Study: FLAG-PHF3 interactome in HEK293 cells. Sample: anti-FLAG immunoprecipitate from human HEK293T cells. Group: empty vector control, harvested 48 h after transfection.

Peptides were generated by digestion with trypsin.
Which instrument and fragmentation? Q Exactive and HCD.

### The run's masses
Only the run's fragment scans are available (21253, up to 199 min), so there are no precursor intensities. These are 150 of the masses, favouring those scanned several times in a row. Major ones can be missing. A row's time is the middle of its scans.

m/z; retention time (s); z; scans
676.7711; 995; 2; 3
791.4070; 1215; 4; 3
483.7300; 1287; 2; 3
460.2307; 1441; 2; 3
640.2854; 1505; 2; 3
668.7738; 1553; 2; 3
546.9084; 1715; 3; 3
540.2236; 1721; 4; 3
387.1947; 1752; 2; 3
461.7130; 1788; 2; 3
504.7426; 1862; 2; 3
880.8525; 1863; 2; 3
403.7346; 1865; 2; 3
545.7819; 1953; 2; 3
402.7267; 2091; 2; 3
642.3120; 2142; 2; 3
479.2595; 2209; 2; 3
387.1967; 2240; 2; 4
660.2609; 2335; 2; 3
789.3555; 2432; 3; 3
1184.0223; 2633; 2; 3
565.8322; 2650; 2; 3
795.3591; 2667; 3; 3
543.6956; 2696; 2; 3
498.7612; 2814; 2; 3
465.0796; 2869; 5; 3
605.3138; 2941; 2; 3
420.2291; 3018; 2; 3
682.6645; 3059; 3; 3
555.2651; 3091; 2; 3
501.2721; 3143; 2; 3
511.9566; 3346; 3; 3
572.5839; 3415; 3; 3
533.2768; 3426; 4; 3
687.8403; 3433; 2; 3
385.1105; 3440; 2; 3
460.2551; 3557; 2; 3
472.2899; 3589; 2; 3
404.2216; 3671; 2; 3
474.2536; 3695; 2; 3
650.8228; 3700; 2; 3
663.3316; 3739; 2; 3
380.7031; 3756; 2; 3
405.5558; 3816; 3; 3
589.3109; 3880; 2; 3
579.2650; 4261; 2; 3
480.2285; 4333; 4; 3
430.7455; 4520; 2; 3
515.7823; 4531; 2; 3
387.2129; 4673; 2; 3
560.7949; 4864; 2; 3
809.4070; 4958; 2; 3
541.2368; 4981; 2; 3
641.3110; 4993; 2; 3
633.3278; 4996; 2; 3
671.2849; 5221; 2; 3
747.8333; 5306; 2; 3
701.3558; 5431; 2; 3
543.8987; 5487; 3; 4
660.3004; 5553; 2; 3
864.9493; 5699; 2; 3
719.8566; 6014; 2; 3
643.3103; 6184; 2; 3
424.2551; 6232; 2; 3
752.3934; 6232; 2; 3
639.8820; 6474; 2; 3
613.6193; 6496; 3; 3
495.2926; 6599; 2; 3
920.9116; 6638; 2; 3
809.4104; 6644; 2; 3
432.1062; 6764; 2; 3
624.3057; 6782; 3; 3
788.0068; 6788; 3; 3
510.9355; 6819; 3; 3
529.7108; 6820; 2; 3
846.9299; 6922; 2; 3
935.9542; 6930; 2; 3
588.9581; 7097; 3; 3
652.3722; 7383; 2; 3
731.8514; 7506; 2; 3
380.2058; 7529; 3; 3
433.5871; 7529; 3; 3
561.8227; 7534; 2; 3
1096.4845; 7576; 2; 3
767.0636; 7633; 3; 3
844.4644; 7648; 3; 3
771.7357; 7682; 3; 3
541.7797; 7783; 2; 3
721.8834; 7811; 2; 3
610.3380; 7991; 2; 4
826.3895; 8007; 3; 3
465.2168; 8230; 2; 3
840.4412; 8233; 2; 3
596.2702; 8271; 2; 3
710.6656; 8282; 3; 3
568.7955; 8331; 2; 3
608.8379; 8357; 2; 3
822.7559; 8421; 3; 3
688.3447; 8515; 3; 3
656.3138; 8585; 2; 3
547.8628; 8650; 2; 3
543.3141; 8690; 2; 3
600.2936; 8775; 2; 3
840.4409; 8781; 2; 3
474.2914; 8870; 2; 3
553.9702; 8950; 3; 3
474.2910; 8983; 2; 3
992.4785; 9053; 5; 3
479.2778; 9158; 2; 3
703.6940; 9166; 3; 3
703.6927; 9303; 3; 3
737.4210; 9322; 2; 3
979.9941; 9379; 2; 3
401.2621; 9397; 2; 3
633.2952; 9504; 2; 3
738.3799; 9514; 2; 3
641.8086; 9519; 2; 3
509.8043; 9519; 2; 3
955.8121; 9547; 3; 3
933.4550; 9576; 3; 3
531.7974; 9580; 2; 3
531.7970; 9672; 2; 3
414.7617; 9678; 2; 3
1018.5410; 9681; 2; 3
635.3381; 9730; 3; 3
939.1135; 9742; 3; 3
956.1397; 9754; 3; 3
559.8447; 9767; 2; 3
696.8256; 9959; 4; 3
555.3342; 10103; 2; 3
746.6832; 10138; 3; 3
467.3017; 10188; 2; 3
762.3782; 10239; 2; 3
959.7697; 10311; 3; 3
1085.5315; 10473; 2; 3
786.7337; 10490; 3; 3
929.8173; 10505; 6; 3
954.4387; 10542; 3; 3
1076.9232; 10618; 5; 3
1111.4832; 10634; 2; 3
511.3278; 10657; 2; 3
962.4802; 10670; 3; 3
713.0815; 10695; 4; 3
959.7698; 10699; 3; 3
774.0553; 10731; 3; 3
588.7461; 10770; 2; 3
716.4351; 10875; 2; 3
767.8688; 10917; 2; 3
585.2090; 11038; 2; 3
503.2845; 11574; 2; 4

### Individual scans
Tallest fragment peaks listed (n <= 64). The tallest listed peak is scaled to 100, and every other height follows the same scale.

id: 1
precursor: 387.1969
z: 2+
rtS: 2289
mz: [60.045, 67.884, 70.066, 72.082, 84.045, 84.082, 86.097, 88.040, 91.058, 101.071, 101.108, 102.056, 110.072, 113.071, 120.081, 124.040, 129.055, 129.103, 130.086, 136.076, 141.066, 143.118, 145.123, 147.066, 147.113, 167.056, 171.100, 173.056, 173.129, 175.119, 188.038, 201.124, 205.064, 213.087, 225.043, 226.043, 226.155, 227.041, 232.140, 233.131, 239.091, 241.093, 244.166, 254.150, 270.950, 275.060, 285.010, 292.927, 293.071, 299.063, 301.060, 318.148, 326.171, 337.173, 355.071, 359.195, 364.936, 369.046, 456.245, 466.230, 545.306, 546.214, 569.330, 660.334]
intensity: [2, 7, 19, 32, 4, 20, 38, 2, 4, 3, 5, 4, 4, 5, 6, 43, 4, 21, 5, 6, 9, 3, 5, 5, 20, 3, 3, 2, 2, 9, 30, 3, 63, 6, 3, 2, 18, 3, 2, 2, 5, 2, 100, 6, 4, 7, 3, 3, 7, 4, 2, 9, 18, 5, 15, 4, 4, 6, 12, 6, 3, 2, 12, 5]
Ions assigned:
mz,ion
70.066,Imm-P
84.082,Imm-K-NH3
86.097,Imm-L/I
88.040,Imm-D
101.108,Imm-K
129.103,y1-H2O
130.086,y1-NH3
141.066,b2-CH4SO
147.113,y1
205.064,b2
213.087,internal PD
226.155,y2-H2O
244.166,y2
254.150,b3-CH4SO
318.148,b3
326.171,internal LPD
359.195,y3
456.245,y4
466.230,b5-CH4SO
569.330,y5
Peptide matches:
* GM(+15.99)LPDPK - confident, 99%
From: ADP/ATP translocase 2 (SLC25A5, P05141) (or a close relative)

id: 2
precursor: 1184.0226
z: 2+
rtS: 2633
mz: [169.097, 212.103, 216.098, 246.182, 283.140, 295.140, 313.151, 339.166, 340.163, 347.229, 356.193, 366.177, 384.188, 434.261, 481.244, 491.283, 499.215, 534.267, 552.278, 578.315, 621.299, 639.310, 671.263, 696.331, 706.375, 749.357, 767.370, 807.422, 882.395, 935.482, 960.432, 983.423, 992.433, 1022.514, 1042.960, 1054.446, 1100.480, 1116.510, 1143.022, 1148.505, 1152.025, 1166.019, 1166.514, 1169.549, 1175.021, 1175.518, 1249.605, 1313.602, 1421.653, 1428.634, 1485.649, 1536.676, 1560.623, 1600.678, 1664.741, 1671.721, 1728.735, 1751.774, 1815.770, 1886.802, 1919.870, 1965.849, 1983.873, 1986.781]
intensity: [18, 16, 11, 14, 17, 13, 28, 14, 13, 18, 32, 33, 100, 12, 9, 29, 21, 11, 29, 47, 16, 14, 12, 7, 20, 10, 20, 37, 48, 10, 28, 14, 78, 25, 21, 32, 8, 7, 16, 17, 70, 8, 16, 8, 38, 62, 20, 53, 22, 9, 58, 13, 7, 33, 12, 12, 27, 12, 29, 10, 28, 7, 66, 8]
Ions assigned:
mz,ion
169.097,b2
212.103,internal PN
216.098,internal NT
246.182,y2
283.140,b3
295.140,internal PNT-H2O
313.151,internal PNT
347.229,y3
356.193,a4
366.177,b4-H2O
384.188,b4
434.261,y4
481.244,b5
491.283,y5
499.215,internal PASGAN(+0.98)
534.267,b6-H2O
552.278,b6
578.315,y6
621.299,b7-H2O
639.310,b7
696.331,b8
706.375,y7
749.357,b9-H2O
767.370,b9
807.422,y8
882.395,b10
935.482,y9
960.432,y21-CH4SO++
983.423,y21-H2O++
992.433,y21++
1022.514,y10
1042.960,y22++
1054.446,b12
1116.510,y24-CH4SO++
1148.505,y24++
1152.025,parent-CH4SO++
1169.549,y11
1175.021,parent-H2O++
1175.518,parent-NH3++
1249.605,y13-CH4SO
1313.602,y13
1421.653,y15-CH4SO
1428.634,y14
1485.649,y15
1536.676,y16-CH4SO
1560.623,b17
1600.678,y16
1664.741,y18-CH4SO
1671.721,y17
1728.735,y18
1751.774,y19-CH4SO
1815.770,y19
1886.802,y20
1919.870,y21-CH4SO
1965.849,y21-H2O
1983.873,y21
Peptide matches:
* APNTPASGAN(+0.98)GDGSM(+15.99)SQTQSGSTVK - confident, 99%
From: Protease 1 (P15636, Achromobacter lyticus), a common contaminant

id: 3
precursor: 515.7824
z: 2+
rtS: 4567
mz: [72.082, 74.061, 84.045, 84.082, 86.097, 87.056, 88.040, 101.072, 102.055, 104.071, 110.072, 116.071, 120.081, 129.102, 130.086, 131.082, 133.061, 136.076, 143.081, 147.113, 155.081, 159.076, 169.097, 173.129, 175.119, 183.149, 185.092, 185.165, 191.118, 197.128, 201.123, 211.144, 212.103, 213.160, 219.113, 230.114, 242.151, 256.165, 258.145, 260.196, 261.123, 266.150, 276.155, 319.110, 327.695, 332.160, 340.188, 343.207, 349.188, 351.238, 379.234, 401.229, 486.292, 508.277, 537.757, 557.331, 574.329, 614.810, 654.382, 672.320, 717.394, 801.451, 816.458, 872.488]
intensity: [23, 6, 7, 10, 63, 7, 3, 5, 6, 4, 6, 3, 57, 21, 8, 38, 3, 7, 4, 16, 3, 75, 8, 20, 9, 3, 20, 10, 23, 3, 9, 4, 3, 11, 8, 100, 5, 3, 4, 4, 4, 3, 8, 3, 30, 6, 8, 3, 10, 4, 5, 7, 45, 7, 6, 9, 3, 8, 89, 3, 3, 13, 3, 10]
Ions assigned:
mz,ion
84.045,Imm-E-H2O
84.082,Imm-K-NH3
86.097,Imm-L/I
102.055,Imm-E
120.081,Imm-F
129.102,y1-H2O
130.086,y1-NH3
131.082,a2
143.081,internal AA
147.113,y1
159.076,b2
169.097,internal PA
183.149,internal PI-CO
191.118,internal AF-CO
211.144,internal PI
212.103,b3-H2O
219.113,internal AF
230.114,b3
258.145,y2-H2O
266.150,internal PAP
276.155,y2
327.695,y6++
340.188,internal PIE
379.234,internal PAPI
401.229,y7++
486.292,y4
508.277,internal PAPIE
557.331,y5
654.382,y6
801.451,y7
872.488,y8
Peptide matches:
* SAAFPAPIEK - confident, 99%

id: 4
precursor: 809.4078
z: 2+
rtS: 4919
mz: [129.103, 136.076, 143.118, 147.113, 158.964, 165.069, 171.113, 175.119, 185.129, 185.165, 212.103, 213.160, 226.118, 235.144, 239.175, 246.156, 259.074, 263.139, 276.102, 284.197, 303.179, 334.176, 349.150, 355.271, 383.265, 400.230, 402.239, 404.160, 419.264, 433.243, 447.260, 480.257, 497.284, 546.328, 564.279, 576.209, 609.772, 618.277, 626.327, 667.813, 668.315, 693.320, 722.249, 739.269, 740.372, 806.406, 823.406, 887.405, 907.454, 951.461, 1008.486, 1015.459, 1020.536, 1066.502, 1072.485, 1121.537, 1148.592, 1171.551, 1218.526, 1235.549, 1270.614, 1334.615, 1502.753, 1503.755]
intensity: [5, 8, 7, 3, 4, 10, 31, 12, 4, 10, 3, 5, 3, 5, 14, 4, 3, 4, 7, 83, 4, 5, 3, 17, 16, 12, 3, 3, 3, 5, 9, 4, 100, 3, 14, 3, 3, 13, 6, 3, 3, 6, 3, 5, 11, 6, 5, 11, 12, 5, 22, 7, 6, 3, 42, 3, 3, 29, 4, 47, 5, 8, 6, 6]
Ions assigned:
mz,ion
136.076,Imm-Y
143.118,a2
171.113,b2
175.119,y1
185.129,internal AL
185.165,internal LV-CO
213.160,internal LV
226.118,internal PGA
235.144,internal VY-CO
246.156,y2
263.139,internal VY
284.197,b3
303.179,y3
349.150,internal YGQ
355.271,a4
383.265,b4
400.230,y4
433.243,internal LVYG
447.260,internal ALVY
480.257,y5-NH3
497.284,y5
546.328,b5
618.277,y11++
626.327,y6
667.813,y12++
668.315,y12++ isotope
740.372,y7
823.406,y8-CH4SO
887.405,y8
951.461,y9-CH4SO
1008.486,y10-CH4SO
1015.459,y9
1072.485,y10
1121.537,b10
1171.551,y11-CH4SO
1218.526,y11-NH3
1235.549,y11
1270.614,y12-CH4SO
1334.615,y12
Peptide matches:
* VALVYGQM(+15.99)NEPPGAR - confident, 99%
From: ATP synthase F(1) complex subunit beta, mitochondrial (ATP5F1B, P06576)
Likely co-fragmented peptide: M(+15.99)QQENM(+15.99)KPQEQLTLEPYER/3 at m/z 808.71, with b2 276.102, b3 404.160, y4 564.279, y5 693.320, y6 806.406, y7 907.454, y8 1020.536, y9 1148.592, y12 1502.753

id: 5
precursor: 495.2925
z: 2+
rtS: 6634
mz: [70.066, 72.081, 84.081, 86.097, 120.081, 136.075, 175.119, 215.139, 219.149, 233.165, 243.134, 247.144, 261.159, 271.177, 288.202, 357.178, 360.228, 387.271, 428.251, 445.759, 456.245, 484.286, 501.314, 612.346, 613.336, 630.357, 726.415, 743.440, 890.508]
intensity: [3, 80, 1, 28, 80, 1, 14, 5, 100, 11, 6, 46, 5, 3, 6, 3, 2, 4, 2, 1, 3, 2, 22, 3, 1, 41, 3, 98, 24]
Ions assigned:
mz,ion
72.081,Imm-V
86.097,Imm-L/I
120.081,Imm-F
175.119,y1
215.139,internal LE-CO
219.149,a2
233.165,internal FL-CO
243.134,internal LE
247.144,b2
261.159,internal FL
271.177,y2-NH3
288.202,y2
357.178,internal LEN
360.228,b3
387.271,y3
445.759,y7++
456.245,internal LENV
484.286,y4-NH3
501.314,y4
612.346,y5-H2O
613.336,y5-NH3
630.357,y5
726.415,y6-NH3
743.440,y6
890.508,y7
Peptide matches:
* VFLENVIR - confident, 99%
From: Histone H4 (H4C1, P62805)

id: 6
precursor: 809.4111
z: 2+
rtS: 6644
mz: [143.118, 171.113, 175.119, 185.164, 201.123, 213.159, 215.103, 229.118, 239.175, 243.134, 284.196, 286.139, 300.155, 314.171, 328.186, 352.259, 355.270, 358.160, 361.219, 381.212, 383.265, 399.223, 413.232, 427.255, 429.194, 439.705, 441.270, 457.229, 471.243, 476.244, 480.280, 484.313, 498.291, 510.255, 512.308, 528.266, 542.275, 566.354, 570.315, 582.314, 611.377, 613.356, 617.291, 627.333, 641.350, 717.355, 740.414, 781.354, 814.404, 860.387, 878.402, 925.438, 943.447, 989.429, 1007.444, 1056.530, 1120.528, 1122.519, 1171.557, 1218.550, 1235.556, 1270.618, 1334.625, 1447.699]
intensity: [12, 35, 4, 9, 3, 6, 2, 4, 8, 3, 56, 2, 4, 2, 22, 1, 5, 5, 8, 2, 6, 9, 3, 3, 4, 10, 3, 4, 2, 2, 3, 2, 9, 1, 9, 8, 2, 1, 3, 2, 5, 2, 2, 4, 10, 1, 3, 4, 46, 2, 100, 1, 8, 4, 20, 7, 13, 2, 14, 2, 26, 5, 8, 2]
Ions assigned:
mz,ion
143.118,a2
171.113,b2
175.119,y1
185.164,internal VL-CO
201.123,internal DL-CO
213.159,internal VL
215.103,internal VD
229.118,internal DL
243.134,internal LE
284.196,b3
328.186,internal LVD
355.270,a4
358.160,internal DLE
361.219,y3
383.265,b4
427.255,internal VLVD
439.705,y8++
441.270,internal LVDL
457.229,internal VDLE
476.244,y4
480.280,b5-H2O
498.291,b5
611.377,b6
717.355,y7-CH4SO
740.414,b7
781.354,y7
814.404,y8-CH4SO
860.387,y8-H2O
878.402,y8
943.447,y9-CH4SO
989.429,y9-H2O
1007.444,y9
1056.530,y10-CH4SO
1120.528,y10
1171.557,y11-CH4SO
1235.556,y11
1270.618,y12-CH4SO
1334.625,y12
1447.699,y13
Peptide matches:
* AVLVDLEPGTM(+15.99)DSVR - confident, 99%
From: Tubulin beta-4B chain (TUBB4B, P68371) (or a close relative)

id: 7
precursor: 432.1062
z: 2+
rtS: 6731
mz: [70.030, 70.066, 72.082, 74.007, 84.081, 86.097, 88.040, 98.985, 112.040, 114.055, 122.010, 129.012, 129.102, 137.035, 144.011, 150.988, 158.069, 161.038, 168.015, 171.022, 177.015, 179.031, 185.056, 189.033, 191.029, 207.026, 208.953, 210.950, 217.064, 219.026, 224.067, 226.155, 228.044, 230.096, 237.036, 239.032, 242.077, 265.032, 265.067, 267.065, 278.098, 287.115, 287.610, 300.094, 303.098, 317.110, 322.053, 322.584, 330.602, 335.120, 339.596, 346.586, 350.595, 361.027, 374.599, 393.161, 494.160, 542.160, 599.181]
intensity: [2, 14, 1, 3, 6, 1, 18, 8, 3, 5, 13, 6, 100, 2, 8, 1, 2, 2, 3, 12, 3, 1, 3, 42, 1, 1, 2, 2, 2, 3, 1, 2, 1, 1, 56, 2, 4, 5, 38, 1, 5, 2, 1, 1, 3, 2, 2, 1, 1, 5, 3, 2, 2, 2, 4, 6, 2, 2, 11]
Ions assigned:
mz,ion
70.066,Imm-P
84.081,Imm-K-NH3
88.040,a1
168.015,y1
237.036,a2
265.032,b2
265.067,y2
300.094,y5++
322.053,b3
335.120,internal GC(+45.99)K
339.596,b6-H2O++
393.161,y3
542.160,y4
599.181,y5
Peptide matches:
* DC(+45.99)GC(+45.99)KPC(+45.99) - confident, 98%

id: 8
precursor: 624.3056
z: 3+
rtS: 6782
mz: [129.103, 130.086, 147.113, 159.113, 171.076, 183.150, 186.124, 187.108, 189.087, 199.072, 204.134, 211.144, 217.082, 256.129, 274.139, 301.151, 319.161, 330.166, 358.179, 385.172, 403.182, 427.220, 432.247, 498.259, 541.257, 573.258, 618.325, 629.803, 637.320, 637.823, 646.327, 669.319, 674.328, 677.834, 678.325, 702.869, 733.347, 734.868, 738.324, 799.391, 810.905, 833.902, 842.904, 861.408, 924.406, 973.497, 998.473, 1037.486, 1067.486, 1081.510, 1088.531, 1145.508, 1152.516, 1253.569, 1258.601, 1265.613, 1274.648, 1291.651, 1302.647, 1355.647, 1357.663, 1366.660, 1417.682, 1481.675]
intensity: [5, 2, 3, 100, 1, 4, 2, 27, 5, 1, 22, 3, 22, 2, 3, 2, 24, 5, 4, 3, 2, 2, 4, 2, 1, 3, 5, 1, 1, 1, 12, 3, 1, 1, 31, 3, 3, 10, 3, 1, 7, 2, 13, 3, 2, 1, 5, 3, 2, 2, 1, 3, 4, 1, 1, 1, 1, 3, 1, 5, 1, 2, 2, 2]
Ions assigned:
mz,ion
129.103,y1-H2O
130.086,y1-NH3
147.113,y1
159.113,a2
183.150,internal LP-CO
186.124,y2-H2O
187.108,b2
189.087,internal SE-CO
199.072,internal SE-H2O
204.134,y2
211.144,internal LP
217.082,internal SE
256.129,b3-H2O
274.139,b3
301.151,y5-NH3++
319.161,y3
330.166,internal SEL
358.179,y6-H2O++
385.172,b4-H2O
403.182,b4
427.220,internal SELP
432.247,y4
498.259,b5-H2O
541.257,y9-CH4SO++
573.258,y9++
618.325,y5
629.803,y10++
646.327,y11-CH4SO++
669.319,y11-H2O++
678.325,y11++
702.869,y12-CH4SO++
733.347,y6
734.868,y12++
738.324,internal PIM(+15.99)HQD
799.391,y13++
810.905,y14-CH4SO++
833.902,y14-H2O++
842.904,y14++
861.408,y7
998.473,y8
1081.510,y9-CH4SO
1145.508,y9
1253.569,b11
1258.601,y10
1291.651,y11-CH4SO
1355.647,y11
Peptide matches:
* SVSELPIM(+15.99)HQDWLN(+0.98)GK - confident, 99%

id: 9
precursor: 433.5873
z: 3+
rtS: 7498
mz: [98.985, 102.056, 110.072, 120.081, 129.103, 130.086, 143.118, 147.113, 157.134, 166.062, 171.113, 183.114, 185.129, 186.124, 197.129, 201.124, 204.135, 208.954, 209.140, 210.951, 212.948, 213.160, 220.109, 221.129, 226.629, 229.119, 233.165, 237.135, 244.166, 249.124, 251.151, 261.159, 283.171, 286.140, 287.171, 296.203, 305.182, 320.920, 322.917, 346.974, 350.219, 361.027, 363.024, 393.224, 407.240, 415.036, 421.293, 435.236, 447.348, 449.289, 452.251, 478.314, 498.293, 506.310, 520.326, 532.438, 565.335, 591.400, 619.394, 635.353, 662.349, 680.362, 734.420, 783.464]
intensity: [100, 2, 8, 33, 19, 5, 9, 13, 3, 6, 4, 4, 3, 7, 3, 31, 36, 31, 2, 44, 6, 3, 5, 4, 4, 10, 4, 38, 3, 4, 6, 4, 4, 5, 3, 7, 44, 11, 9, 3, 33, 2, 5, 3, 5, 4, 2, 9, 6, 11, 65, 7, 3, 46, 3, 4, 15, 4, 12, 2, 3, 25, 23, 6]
Ions assigned:
mz,ion
110.072,Imm-H
120.081,Imm-F
129.103,y1-H2O
130.086,y1-NH3
143.118,internal GI-CO
147.113,y1
171.113,internal GI
186.124,y2-H2O
201.124,internal ID-CO
204.135,y2
209.140,a2
213.160,internal LV
221.129,internal FT-CO
226.629,y4++
229.119,internal ID
233.165,internal IF-CO
237.135,b2
249.124,internal FT
251.151,internal HL
261.159,internal IF
283.171,y5++
286.140,internal GID
287.171,y3-H2O
305.182,y3
350.219,b3
407.240,internal HLVG
421.293,a4
449.289,b4
452.251,y4
478.314,a5
506.310,b5
565.335,y5
591.400,a6
619.394,b6
662.349,y6-H2O
680.362,y6
734.420,b7
Peptide matches:
* VHLVGIDIFTGK - confident, 99%
From: Eukaryotic translation initiation factor 5A-1 (EIF5A, P63241) (or a close relative)

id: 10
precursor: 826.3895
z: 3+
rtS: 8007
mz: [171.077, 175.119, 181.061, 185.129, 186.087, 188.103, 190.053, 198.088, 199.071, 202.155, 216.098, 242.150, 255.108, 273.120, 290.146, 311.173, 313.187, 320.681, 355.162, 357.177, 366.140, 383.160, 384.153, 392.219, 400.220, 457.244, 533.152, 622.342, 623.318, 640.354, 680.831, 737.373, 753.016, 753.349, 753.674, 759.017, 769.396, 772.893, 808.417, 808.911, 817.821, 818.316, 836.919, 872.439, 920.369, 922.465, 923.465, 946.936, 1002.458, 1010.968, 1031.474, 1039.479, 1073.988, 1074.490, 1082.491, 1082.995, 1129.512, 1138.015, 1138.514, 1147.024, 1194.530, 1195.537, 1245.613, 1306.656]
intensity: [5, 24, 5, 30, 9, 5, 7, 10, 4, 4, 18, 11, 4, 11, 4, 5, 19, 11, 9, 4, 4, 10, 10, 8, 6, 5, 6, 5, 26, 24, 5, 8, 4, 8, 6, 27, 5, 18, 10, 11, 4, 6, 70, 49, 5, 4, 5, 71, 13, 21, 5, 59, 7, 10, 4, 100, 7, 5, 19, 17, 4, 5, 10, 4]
Ions assigned:
mz,ion
175.119,y1
185.129,b2
186.087,internal GQ
188.103,internal QS-CO
198.088,internal QS-H2O
216.098,internal QS
242.150,internal LQ
273.120,y2-NH3
290.146,y2
313.187,b3
320.681,y5++
400.220,b4
457.244,b5
622.342,y5-H2O
623.318,y10++
640.354,y5
680.831,y11++
737.373,y12++
769.396,y6
772.893,y13++
808.417,y14++
808.911,y14++ isotope
836.919,y15++
872.439,y16++
946.936,y17++
1002.458,y18-NH3++
1010.968,y18++
1039.479,y19++
1073.988,y20-H2O++
1074.490,y20-NH3++
1082.995,y20++
1138.015,y21-H2O++
1138.514,y21-NH3++
1147.024,y21++
Peptide matches:
* ALQSGQC(+45.99)AGAALDVFTEEPPRDR - confident, 99%
From: D-3-phosphoglycerate dehydrogenase (PHGDH, O43175)

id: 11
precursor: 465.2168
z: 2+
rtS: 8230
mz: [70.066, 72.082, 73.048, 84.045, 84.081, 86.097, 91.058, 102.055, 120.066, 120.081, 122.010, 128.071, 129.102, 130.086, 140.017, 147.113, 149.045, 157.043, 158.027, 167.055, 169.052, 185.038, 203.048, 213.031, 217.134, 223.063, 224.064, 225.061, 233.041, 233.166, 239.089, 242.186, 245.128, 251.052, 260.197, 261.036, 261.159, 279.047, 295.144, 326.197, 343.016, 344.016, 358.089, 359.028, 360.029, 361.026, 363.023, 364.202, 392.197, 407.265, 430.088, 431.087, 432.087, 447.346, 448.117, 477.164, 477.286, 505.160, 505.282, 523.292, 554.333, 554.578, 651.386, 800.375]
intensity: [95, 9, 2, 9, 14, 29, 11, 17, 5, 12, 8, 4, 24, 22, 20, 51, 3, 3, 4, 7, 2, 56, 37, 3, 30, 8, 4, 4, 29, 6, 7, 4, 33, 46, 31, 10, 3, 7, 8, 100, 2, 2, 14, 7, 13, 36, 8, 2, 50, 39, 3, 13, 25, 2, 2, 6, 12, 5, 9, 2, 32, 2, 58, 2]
Ions assigned:
mz,ion
70.066,Imm-P
84.045,Imm-E-H2O
84.081,Imm-K-NH3
86.097,Imm-L/I
102.055,a1
120.081,Imm-F
129.102,y1-H2O
130.086,y1-NH3
147.113,y1
217.134,internal PF-CO
233.166,internal FI-CO
242.186,y2-H2O
245.128,internal PF
251.052,a2
260.197,y2
261.036,b2-H2O
261.159,internal FI
279.047,b2
295.144,internal FF
326.197,y5++
358.089,b3-H2O
392.197,internal PFF
407.265,y3
505.160,b4-H2O
505.282,internal PFFI
554.333,y4
651.386,y5
800.375,y6
Peptide matches:
* EC(+45.99)PFFIK - confident, 99%
From: Retinitis pigmentosa 9 protein (RP9, Q8TA86)

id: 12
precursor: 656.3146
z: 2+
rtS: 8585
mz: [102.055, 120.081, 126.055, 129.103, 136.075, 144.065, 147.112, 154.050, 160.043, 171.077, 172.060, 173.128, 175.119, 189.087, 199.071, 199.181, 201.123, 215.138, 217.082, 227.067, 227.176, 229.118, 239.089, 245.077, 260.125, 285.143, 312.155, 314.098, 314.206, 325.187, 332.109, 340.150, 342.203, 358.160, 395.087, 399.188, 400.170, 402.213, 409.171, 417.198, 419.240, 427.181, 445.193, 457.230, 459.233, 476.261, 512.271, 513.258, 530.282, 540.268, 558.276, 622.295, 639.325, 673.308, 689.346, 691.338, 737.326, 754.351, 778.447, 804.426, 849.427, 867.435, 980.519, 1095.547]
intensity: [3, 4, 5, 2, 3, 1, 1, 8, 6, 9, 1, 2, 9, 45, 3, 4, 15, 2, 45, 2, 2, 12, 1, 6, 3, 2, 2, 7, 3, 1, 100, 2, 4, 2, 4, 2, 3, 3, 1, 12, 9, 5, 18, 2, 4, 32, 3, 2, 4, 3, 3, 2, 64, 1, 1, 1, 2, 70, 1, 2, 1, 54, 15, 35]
Ions assigned:
mz,ion
102.055,Imm-E
120.081,Imm-F
136.075,Imm-Y
175.119,y1
189.087,a2
199.071,b2-H2O
199.181,internal LL-CO
201.123,internal DL-CO
217.082,b2
227.067,internal ED-H2O
227.176,internal LL
229.118,internal DL
245.077,internal ED
314.098,b3-H2O
332.109,b3
340.150,internal EDL-H2O
342.203,internal DLL
358.160,internal EDL
402.213,y3-NH3
417.198,a4
419.240,y3
427.181,b4-H2O
445.193,b4
457.230,internal DLLD
459.233,y4-NH3
476.261,y4
530.282,a5
540.268,b5-H2O
558.276,b5
622.295,y5-NH3
639.325,y5
673.308,b6
737.326,y6-NH3
754.351,y6
849.427,y7-H2O
867.435,y7
980.519,y8
1095.547,y9
Peptide matches:
* SEDLLDYGPFR - confident, 99%
From: Dolichyl-diphosphooligosaccharide--protein glycosyltransferase subunit 1 (RPN1, P04843)

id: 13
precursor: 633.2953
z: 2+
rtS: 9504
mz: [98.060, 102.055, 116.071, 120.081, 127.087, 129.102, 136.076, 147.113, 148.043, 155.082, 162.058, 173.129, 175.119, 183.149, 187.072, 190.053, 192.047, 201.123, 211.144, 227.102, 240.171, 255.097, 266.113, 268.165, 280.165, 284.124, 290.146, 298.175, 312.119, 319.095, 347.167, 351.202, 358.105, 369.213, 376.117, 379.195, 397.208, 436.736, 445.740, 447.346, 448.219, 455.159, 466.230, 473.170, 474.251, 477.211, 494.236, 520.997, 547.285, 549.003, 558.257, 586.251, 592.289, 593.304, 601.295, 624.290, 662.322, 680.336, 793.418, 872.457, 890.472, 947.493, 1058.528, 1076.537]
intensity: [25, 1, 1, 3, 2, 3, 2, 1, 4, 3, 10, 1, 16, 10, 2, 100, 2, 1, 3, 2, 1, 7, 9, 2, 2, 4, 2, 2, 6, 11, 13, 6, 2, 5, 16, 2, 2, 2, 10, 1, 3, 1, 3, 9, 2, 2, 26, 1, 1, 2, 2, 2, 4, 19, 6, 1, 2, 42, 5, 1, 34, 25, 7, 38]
Ions assigned:
mz,ion
102.055,Imm-E
120.081,Imm-F
127.087,internal GP-CO
155.082,internal GP
162.058,a1
173.129,internal LS-CO
175.119,y1
183.149,internal PL-CO
187.072,internal EG
190.053,b1
201.123,internal LS
211.144,internal PL
255.097,b2-CH4SO
266.113,internal EGP-H2O
268.165,internal GPL
280.165,internal PLS-H2O
284.124,internal EGP
290.146,y2
298.175,internal PLS
312.119,b3-CH4SO
319.095,b2
347.167,y3
358.105,b3-H2O
376.117,b3
397.208,internal EGPL
436.736,y8-H2O++
445.740,y8++
455.159,b4-H2O
473.170,b4
474.251,y9++
477.211,y4-NH3
494.236,y4
558.257,a5
586.251,b5
593.304,y5
601.295,parent-CH4SO++
624.290,parent-H2O++
662.322,y6-H2O
680.336,y6
793.418,y7
872.457,y8-H2O
890.472,y8
947.493,y9
1058.528,y10-H2O
1076.537,y10
Peptide matches:
* (+42.01)-M(+15.99)EGPLSVFGDR - confident, 99%
From: T-complex protein 1 subunit alpha (TCP1, P17987)

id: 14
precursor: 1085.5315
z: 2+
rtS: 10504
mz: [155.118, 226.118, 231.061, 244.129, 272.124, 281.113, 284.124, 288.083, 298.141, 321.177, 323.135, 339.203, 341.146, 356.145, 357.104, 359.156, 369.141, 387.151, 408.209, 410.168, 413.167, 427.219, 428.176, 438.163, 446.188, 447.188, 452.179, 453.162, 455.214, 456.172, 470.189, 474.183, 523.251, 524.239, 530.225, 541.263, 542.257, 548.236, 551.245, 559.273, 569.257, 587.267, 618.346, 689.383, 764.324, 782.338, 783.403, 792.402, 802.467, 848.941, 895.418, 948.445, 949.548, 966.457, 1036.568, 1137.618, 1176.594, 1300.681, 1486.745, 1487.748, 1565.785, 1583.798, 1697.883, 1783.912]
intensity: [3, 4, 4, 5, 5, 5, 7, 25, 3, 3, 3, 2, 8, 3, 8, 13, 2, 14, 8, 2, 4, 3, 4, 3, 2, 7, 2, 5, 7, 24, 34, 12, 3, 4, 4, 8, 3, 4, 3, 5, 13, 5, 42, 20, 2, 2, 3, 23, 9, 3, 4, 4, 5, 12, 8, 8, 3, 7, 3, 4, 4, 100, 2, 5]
Ions assigned:
mz,ion
226.118,internal GVS-H2O
231.061,b2
244.129,internal GVS
272.124,internal DGV
284.124,internal PGE
288.083,b3
321.177,y3
359.156,a4
369.141,b4-H2O
387.151,b4
408.209,y4
446.188,a5
447.188,internal PGEY
456.172,b5-H2O
474.183,b5
548.236,internal PGEYT
559.273,a6
569.257,b6-H2O
587.267,b6
618.346,y6
689.383,y7
783.403,y15-H2O++
792.402,y15++
802.467,y8
848.941,y16++
1036.568,y10
1137.618,y11
1300.681,y12
1486.745,y14
1487.748,y14 isotope
1565.785,y15-H2O
1583.798,y15
1783.912,y17
Peptide matches:
* DDGVSIPGEYTSFLAPISSSK - confident, 99%
From: Protein arginine N-methyltransferase 5 (PRMT5, O14744)

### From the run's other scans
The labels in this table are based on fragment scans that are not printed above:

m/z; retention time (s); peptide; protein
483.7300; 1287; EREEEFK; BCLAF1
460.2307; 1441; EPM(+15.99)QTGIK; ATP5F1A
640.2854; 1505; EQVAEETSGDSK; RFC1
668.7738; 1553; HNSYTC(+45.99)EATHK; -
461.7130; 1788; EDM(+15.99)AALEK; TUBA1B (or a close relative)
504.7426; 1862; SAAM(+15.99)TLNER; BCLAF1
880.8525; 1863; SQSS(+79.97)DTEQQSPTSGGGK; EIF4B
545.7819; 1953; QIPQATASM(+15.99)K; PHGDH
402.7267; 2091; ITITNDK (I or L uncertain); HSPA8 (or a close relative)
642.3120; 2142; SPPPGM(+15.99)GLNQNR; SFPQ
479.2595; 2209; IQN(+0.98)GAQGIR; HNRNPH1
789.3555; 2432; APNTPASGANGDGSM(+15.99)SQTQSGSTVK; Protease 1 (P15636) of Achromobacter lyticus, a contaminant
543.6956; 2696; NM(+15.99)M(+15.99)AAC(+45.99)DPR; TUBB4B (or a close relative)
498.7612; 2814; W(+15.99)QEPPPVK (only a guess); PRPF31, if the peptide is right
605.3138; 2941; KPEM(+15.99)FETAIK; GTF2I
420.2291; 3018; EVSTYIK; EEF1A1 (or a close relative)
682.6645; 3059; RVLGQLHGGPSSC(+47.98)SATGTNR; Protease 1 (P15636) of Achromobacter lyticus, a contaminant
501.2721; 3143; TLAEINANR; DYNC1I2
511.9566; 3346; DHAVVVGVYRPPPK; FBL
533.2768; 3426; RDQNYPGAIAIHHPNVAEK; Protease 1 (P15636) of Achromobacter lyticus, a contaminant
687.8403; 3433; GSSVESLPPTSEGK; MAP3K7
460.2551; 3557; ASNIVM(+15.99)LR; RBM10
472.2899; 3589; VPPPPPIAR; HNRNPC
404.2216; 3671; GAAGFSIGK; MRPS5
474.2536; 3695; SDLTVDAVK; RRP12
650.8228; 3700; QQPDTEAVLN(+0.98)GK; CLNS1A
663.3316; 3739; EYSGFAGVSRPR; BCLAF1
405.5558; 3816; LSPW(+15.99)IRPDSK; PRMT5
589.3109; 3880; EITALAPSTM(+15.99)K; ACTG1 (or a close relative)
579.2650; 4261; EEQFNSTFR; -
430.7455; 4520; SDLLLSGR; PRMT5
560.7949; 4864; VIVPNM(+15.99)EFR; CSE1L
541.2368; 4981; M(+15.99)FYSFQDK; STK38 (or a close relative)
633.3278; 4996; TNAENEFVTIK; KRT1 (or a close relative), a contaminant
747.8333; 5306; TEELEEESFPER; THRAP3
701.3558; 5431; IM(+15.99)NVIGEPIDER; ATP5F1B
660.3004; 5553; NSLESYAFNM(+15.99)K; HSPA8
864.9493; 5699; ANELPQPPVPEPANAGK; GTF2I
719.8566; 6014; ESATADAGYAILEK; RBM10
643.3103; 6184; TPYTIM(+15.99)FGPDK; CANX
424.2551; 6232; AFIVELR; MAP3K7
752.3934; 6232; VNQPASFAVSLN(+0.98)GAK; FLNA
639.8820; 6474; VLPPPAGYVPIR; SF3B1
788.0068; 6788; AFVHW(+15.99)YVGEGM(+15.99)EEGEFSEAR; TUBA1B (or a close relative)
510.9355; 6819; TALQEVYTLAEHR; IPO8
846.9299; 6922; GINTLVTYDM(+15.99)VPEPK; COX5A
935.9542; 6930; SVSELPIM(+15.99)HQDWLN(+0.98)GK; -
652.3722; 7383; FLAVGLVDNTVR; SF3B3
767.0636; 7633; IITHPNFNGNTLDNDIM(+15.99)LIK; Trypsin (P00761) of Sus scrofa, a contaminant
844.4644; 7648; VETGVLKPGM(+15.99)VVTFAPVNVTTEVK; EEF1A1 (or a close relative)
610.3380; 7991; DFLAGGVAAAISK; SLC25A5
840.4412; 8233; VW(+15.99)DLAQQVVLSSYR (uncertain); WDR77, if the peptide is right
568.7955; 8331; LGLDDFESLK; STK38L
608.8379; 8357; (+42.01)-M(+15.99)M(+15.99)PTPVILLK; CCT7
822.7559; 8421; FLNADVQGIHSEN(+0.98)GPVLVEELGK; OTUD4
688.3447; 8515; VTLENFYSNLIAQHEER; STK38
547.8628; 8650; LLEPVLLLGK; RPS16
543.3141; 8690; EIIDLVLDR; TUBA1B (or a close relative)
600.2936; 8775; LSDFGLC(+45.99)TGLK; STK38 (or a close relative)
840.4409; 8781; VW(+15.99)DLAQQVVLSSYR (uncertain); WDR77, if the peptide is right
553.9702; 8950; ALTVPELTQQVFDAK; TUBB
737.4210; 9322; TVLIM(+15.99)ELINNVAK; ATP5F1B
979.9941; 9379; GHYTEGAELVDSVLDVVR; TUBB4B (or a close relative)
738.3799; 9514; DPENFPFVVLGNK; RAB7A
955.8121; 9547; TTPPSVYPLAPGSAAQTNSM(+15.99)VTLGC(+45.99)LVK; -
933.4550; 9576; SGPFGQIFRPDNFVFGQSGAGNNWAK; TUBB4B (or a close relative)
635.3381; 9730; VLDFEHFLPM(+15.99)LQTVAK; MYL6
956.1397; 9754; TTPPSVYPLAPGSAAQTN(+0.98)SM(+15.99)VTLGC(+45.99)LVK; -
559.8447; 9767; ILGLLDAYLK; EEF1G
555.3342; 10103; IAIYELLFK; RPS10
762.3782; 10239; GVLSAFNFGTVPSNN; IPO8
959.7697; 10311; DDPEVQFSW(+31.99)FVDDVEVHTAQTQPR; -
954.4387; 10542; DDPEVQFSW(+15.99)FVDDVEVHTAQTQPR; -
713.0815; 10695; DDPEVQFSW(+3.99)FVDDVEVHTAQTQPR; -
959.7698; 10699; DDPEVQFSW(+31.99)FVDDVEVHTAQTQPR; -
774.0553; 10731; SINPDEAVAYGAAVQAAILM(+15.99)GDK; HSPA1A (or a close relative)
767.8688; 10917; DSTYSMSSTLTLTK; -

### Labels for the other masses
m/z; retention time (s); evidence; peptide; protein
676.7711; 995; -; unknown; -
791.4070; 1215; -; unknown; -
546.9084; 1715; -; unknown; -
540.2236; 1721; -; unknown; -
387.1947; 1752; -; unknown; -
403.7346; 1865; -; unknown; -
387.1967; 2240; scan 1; GM(+15.99)LPDPK; SLC25A5 (or a close relative)
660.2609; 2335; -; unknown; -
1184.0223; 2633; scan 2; APNTPASGAN(+0.98)GDGSM(+15.99)SQTQSGSTVK; Protease 1 (P15636) of Achromobacter lyticus, a contaminant
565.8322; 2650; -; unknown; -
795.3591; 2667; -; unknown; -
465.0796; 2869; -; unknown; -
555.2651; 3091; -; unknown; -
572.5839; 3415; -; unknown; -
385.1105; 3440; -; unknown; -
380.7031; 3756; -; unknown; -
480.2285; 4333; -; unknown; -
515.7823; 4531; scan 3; SAAFPAPIEK; -
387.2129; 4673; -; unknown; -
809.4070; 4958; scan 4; VALVYGQM(+15.99)NEPPGAR; ATP5F1B
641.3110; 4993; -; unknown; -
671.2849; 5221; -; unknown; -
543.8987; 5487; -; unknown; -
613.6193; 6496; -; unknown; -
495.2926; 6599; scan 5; VFLENVIR; H4C1
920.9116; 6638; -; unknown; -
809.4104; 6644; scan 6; AVLVDLEPGTM(+15.99)DSVR; TUBB4B (or a close relative)
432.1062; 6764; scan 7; DC(+45.99)GC(+45.99)KPC(+45.99); -
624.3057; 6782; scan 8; SVSELPIM(+15.99)HQDWLN(+0.98)GK; -
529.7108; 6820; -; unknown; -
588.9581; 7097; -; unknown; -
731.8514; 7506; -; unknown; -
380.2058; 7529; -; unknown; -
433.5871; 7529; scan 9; VHLVGIDIFTGK; EIF5A (or a close relative)
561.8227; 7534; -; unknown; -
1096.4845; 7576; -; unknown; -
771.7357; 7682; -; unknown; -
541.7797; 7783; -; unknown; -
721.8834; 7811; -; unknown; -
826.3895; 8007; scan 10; ALQSGQC(+45.99)AGAALDVFTEEPPRDR; PHGDH
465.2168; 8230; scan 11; EC(+45.99)PFFIK; RP9
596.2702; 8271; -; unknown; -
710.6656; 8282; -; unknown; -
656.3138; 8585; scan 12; SEDLLDYGPFR; RPN1
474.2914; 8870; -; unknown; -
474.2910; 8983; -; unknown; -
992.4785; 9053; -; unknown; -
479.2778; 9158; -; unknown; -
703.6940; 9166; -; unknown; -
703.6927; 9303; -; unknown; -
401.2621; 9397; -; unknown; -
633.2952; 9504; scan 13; (+42.01)-M(+15.99)EGPLSVFGDR; TCP1
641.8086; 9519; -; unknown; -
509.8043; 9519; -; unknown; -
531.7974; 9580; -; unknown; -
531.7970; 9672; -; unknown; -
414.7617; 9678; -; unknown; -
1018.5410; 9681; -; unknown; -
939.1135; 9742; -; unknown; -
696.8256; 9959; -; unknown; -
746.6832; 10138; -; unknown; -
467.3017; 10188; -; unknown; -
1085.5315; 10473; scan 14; DDGVSIPGEYTSFLAPISSSK; PRMT5
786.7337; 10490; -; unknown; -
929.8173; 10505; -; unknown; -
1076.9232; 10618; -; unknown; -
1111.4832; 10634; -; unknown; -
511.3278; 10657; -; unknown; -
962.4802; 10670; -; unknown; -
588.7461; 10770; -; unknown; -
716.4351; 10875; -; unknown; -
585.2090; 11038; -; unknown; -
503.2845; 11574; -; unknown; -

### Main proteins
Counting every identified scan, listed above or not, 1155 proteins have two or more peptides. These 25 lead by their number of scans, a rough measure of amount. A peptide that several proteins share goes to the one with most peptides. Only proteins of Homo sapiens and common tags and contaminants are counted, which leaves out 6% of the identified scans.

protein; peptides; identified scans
RNA-binding protein 10 (RBM10, P98175); 49; 161
Protein arginine N-methyltransferase 5 (PRMT5, O14744); 44; 159
Thyroid hormone receptor-associated protein 3 (THRAP3, Q9Y2W1); 55; 151
Tubulin beta-4B chain (TUBB4B, P68371); 33; 151
Protease 1 (P15636, Achromobacter lyticus), a common contaminant; 27; 147
Filamin-A (FLNA, P21333); 86; 136
Serine/threonine-protein kinase 38 (STK38, Q15208); 28; 136
Bcl-2-associated transcription factor 1 (BCLAF1, Q9NYF8); 47; 114
Heat shock cognate 71 kDa protein (HSPA8, P11142); 38; 114
Tubulin alpha-1B chain (TUBA1B, P68363) (or a close relative); 29; 103
OTU domain-containing protein 4 (OTUD4, Q01804); 42; 96
Kinesin-like protein KIF11 (KIF11, P52732); 50; 94
THO complex subunit 4 (ALYREF, Q86V81); 15; 79
Methylosome protein WDR77 (WDR77, Q9BQA1); 14; 79
Cytoplasmic dynein 1 heavy chain 1 (DYNC1H1, Q14204); 68; 75
Cytoskeleton-associated protein 5 (CKAP5, Q14008); 58; 73
ATP synthase F(1) complex subunit alpha, mitochondrial (ATP5F1A, P25705); 30; 72
Calnexin (CANX, P27824); 25; 71
Elongation factor 1-alpha 1 (EEF1A1, P68104) (or a close relative); 25; 71
ATP synthase F(1) complex subunit beta, mitochondrial (ATP5F1B, P06576); 24; 69
Myosin-9 (MYH9, P35579); 58; 68
General transcription factor II-I (GTF2I, P78347); 38; 68
DNA-dependent protein kinase catalytic subunit (PRKDC, P78527); 54; 67
Heat shock 70 kDa protein 1A (HSPA1A, P0DMV8); 25; 63
Eukaryotic translation initiation factor 4B (EIF4B, P23588); 21; 61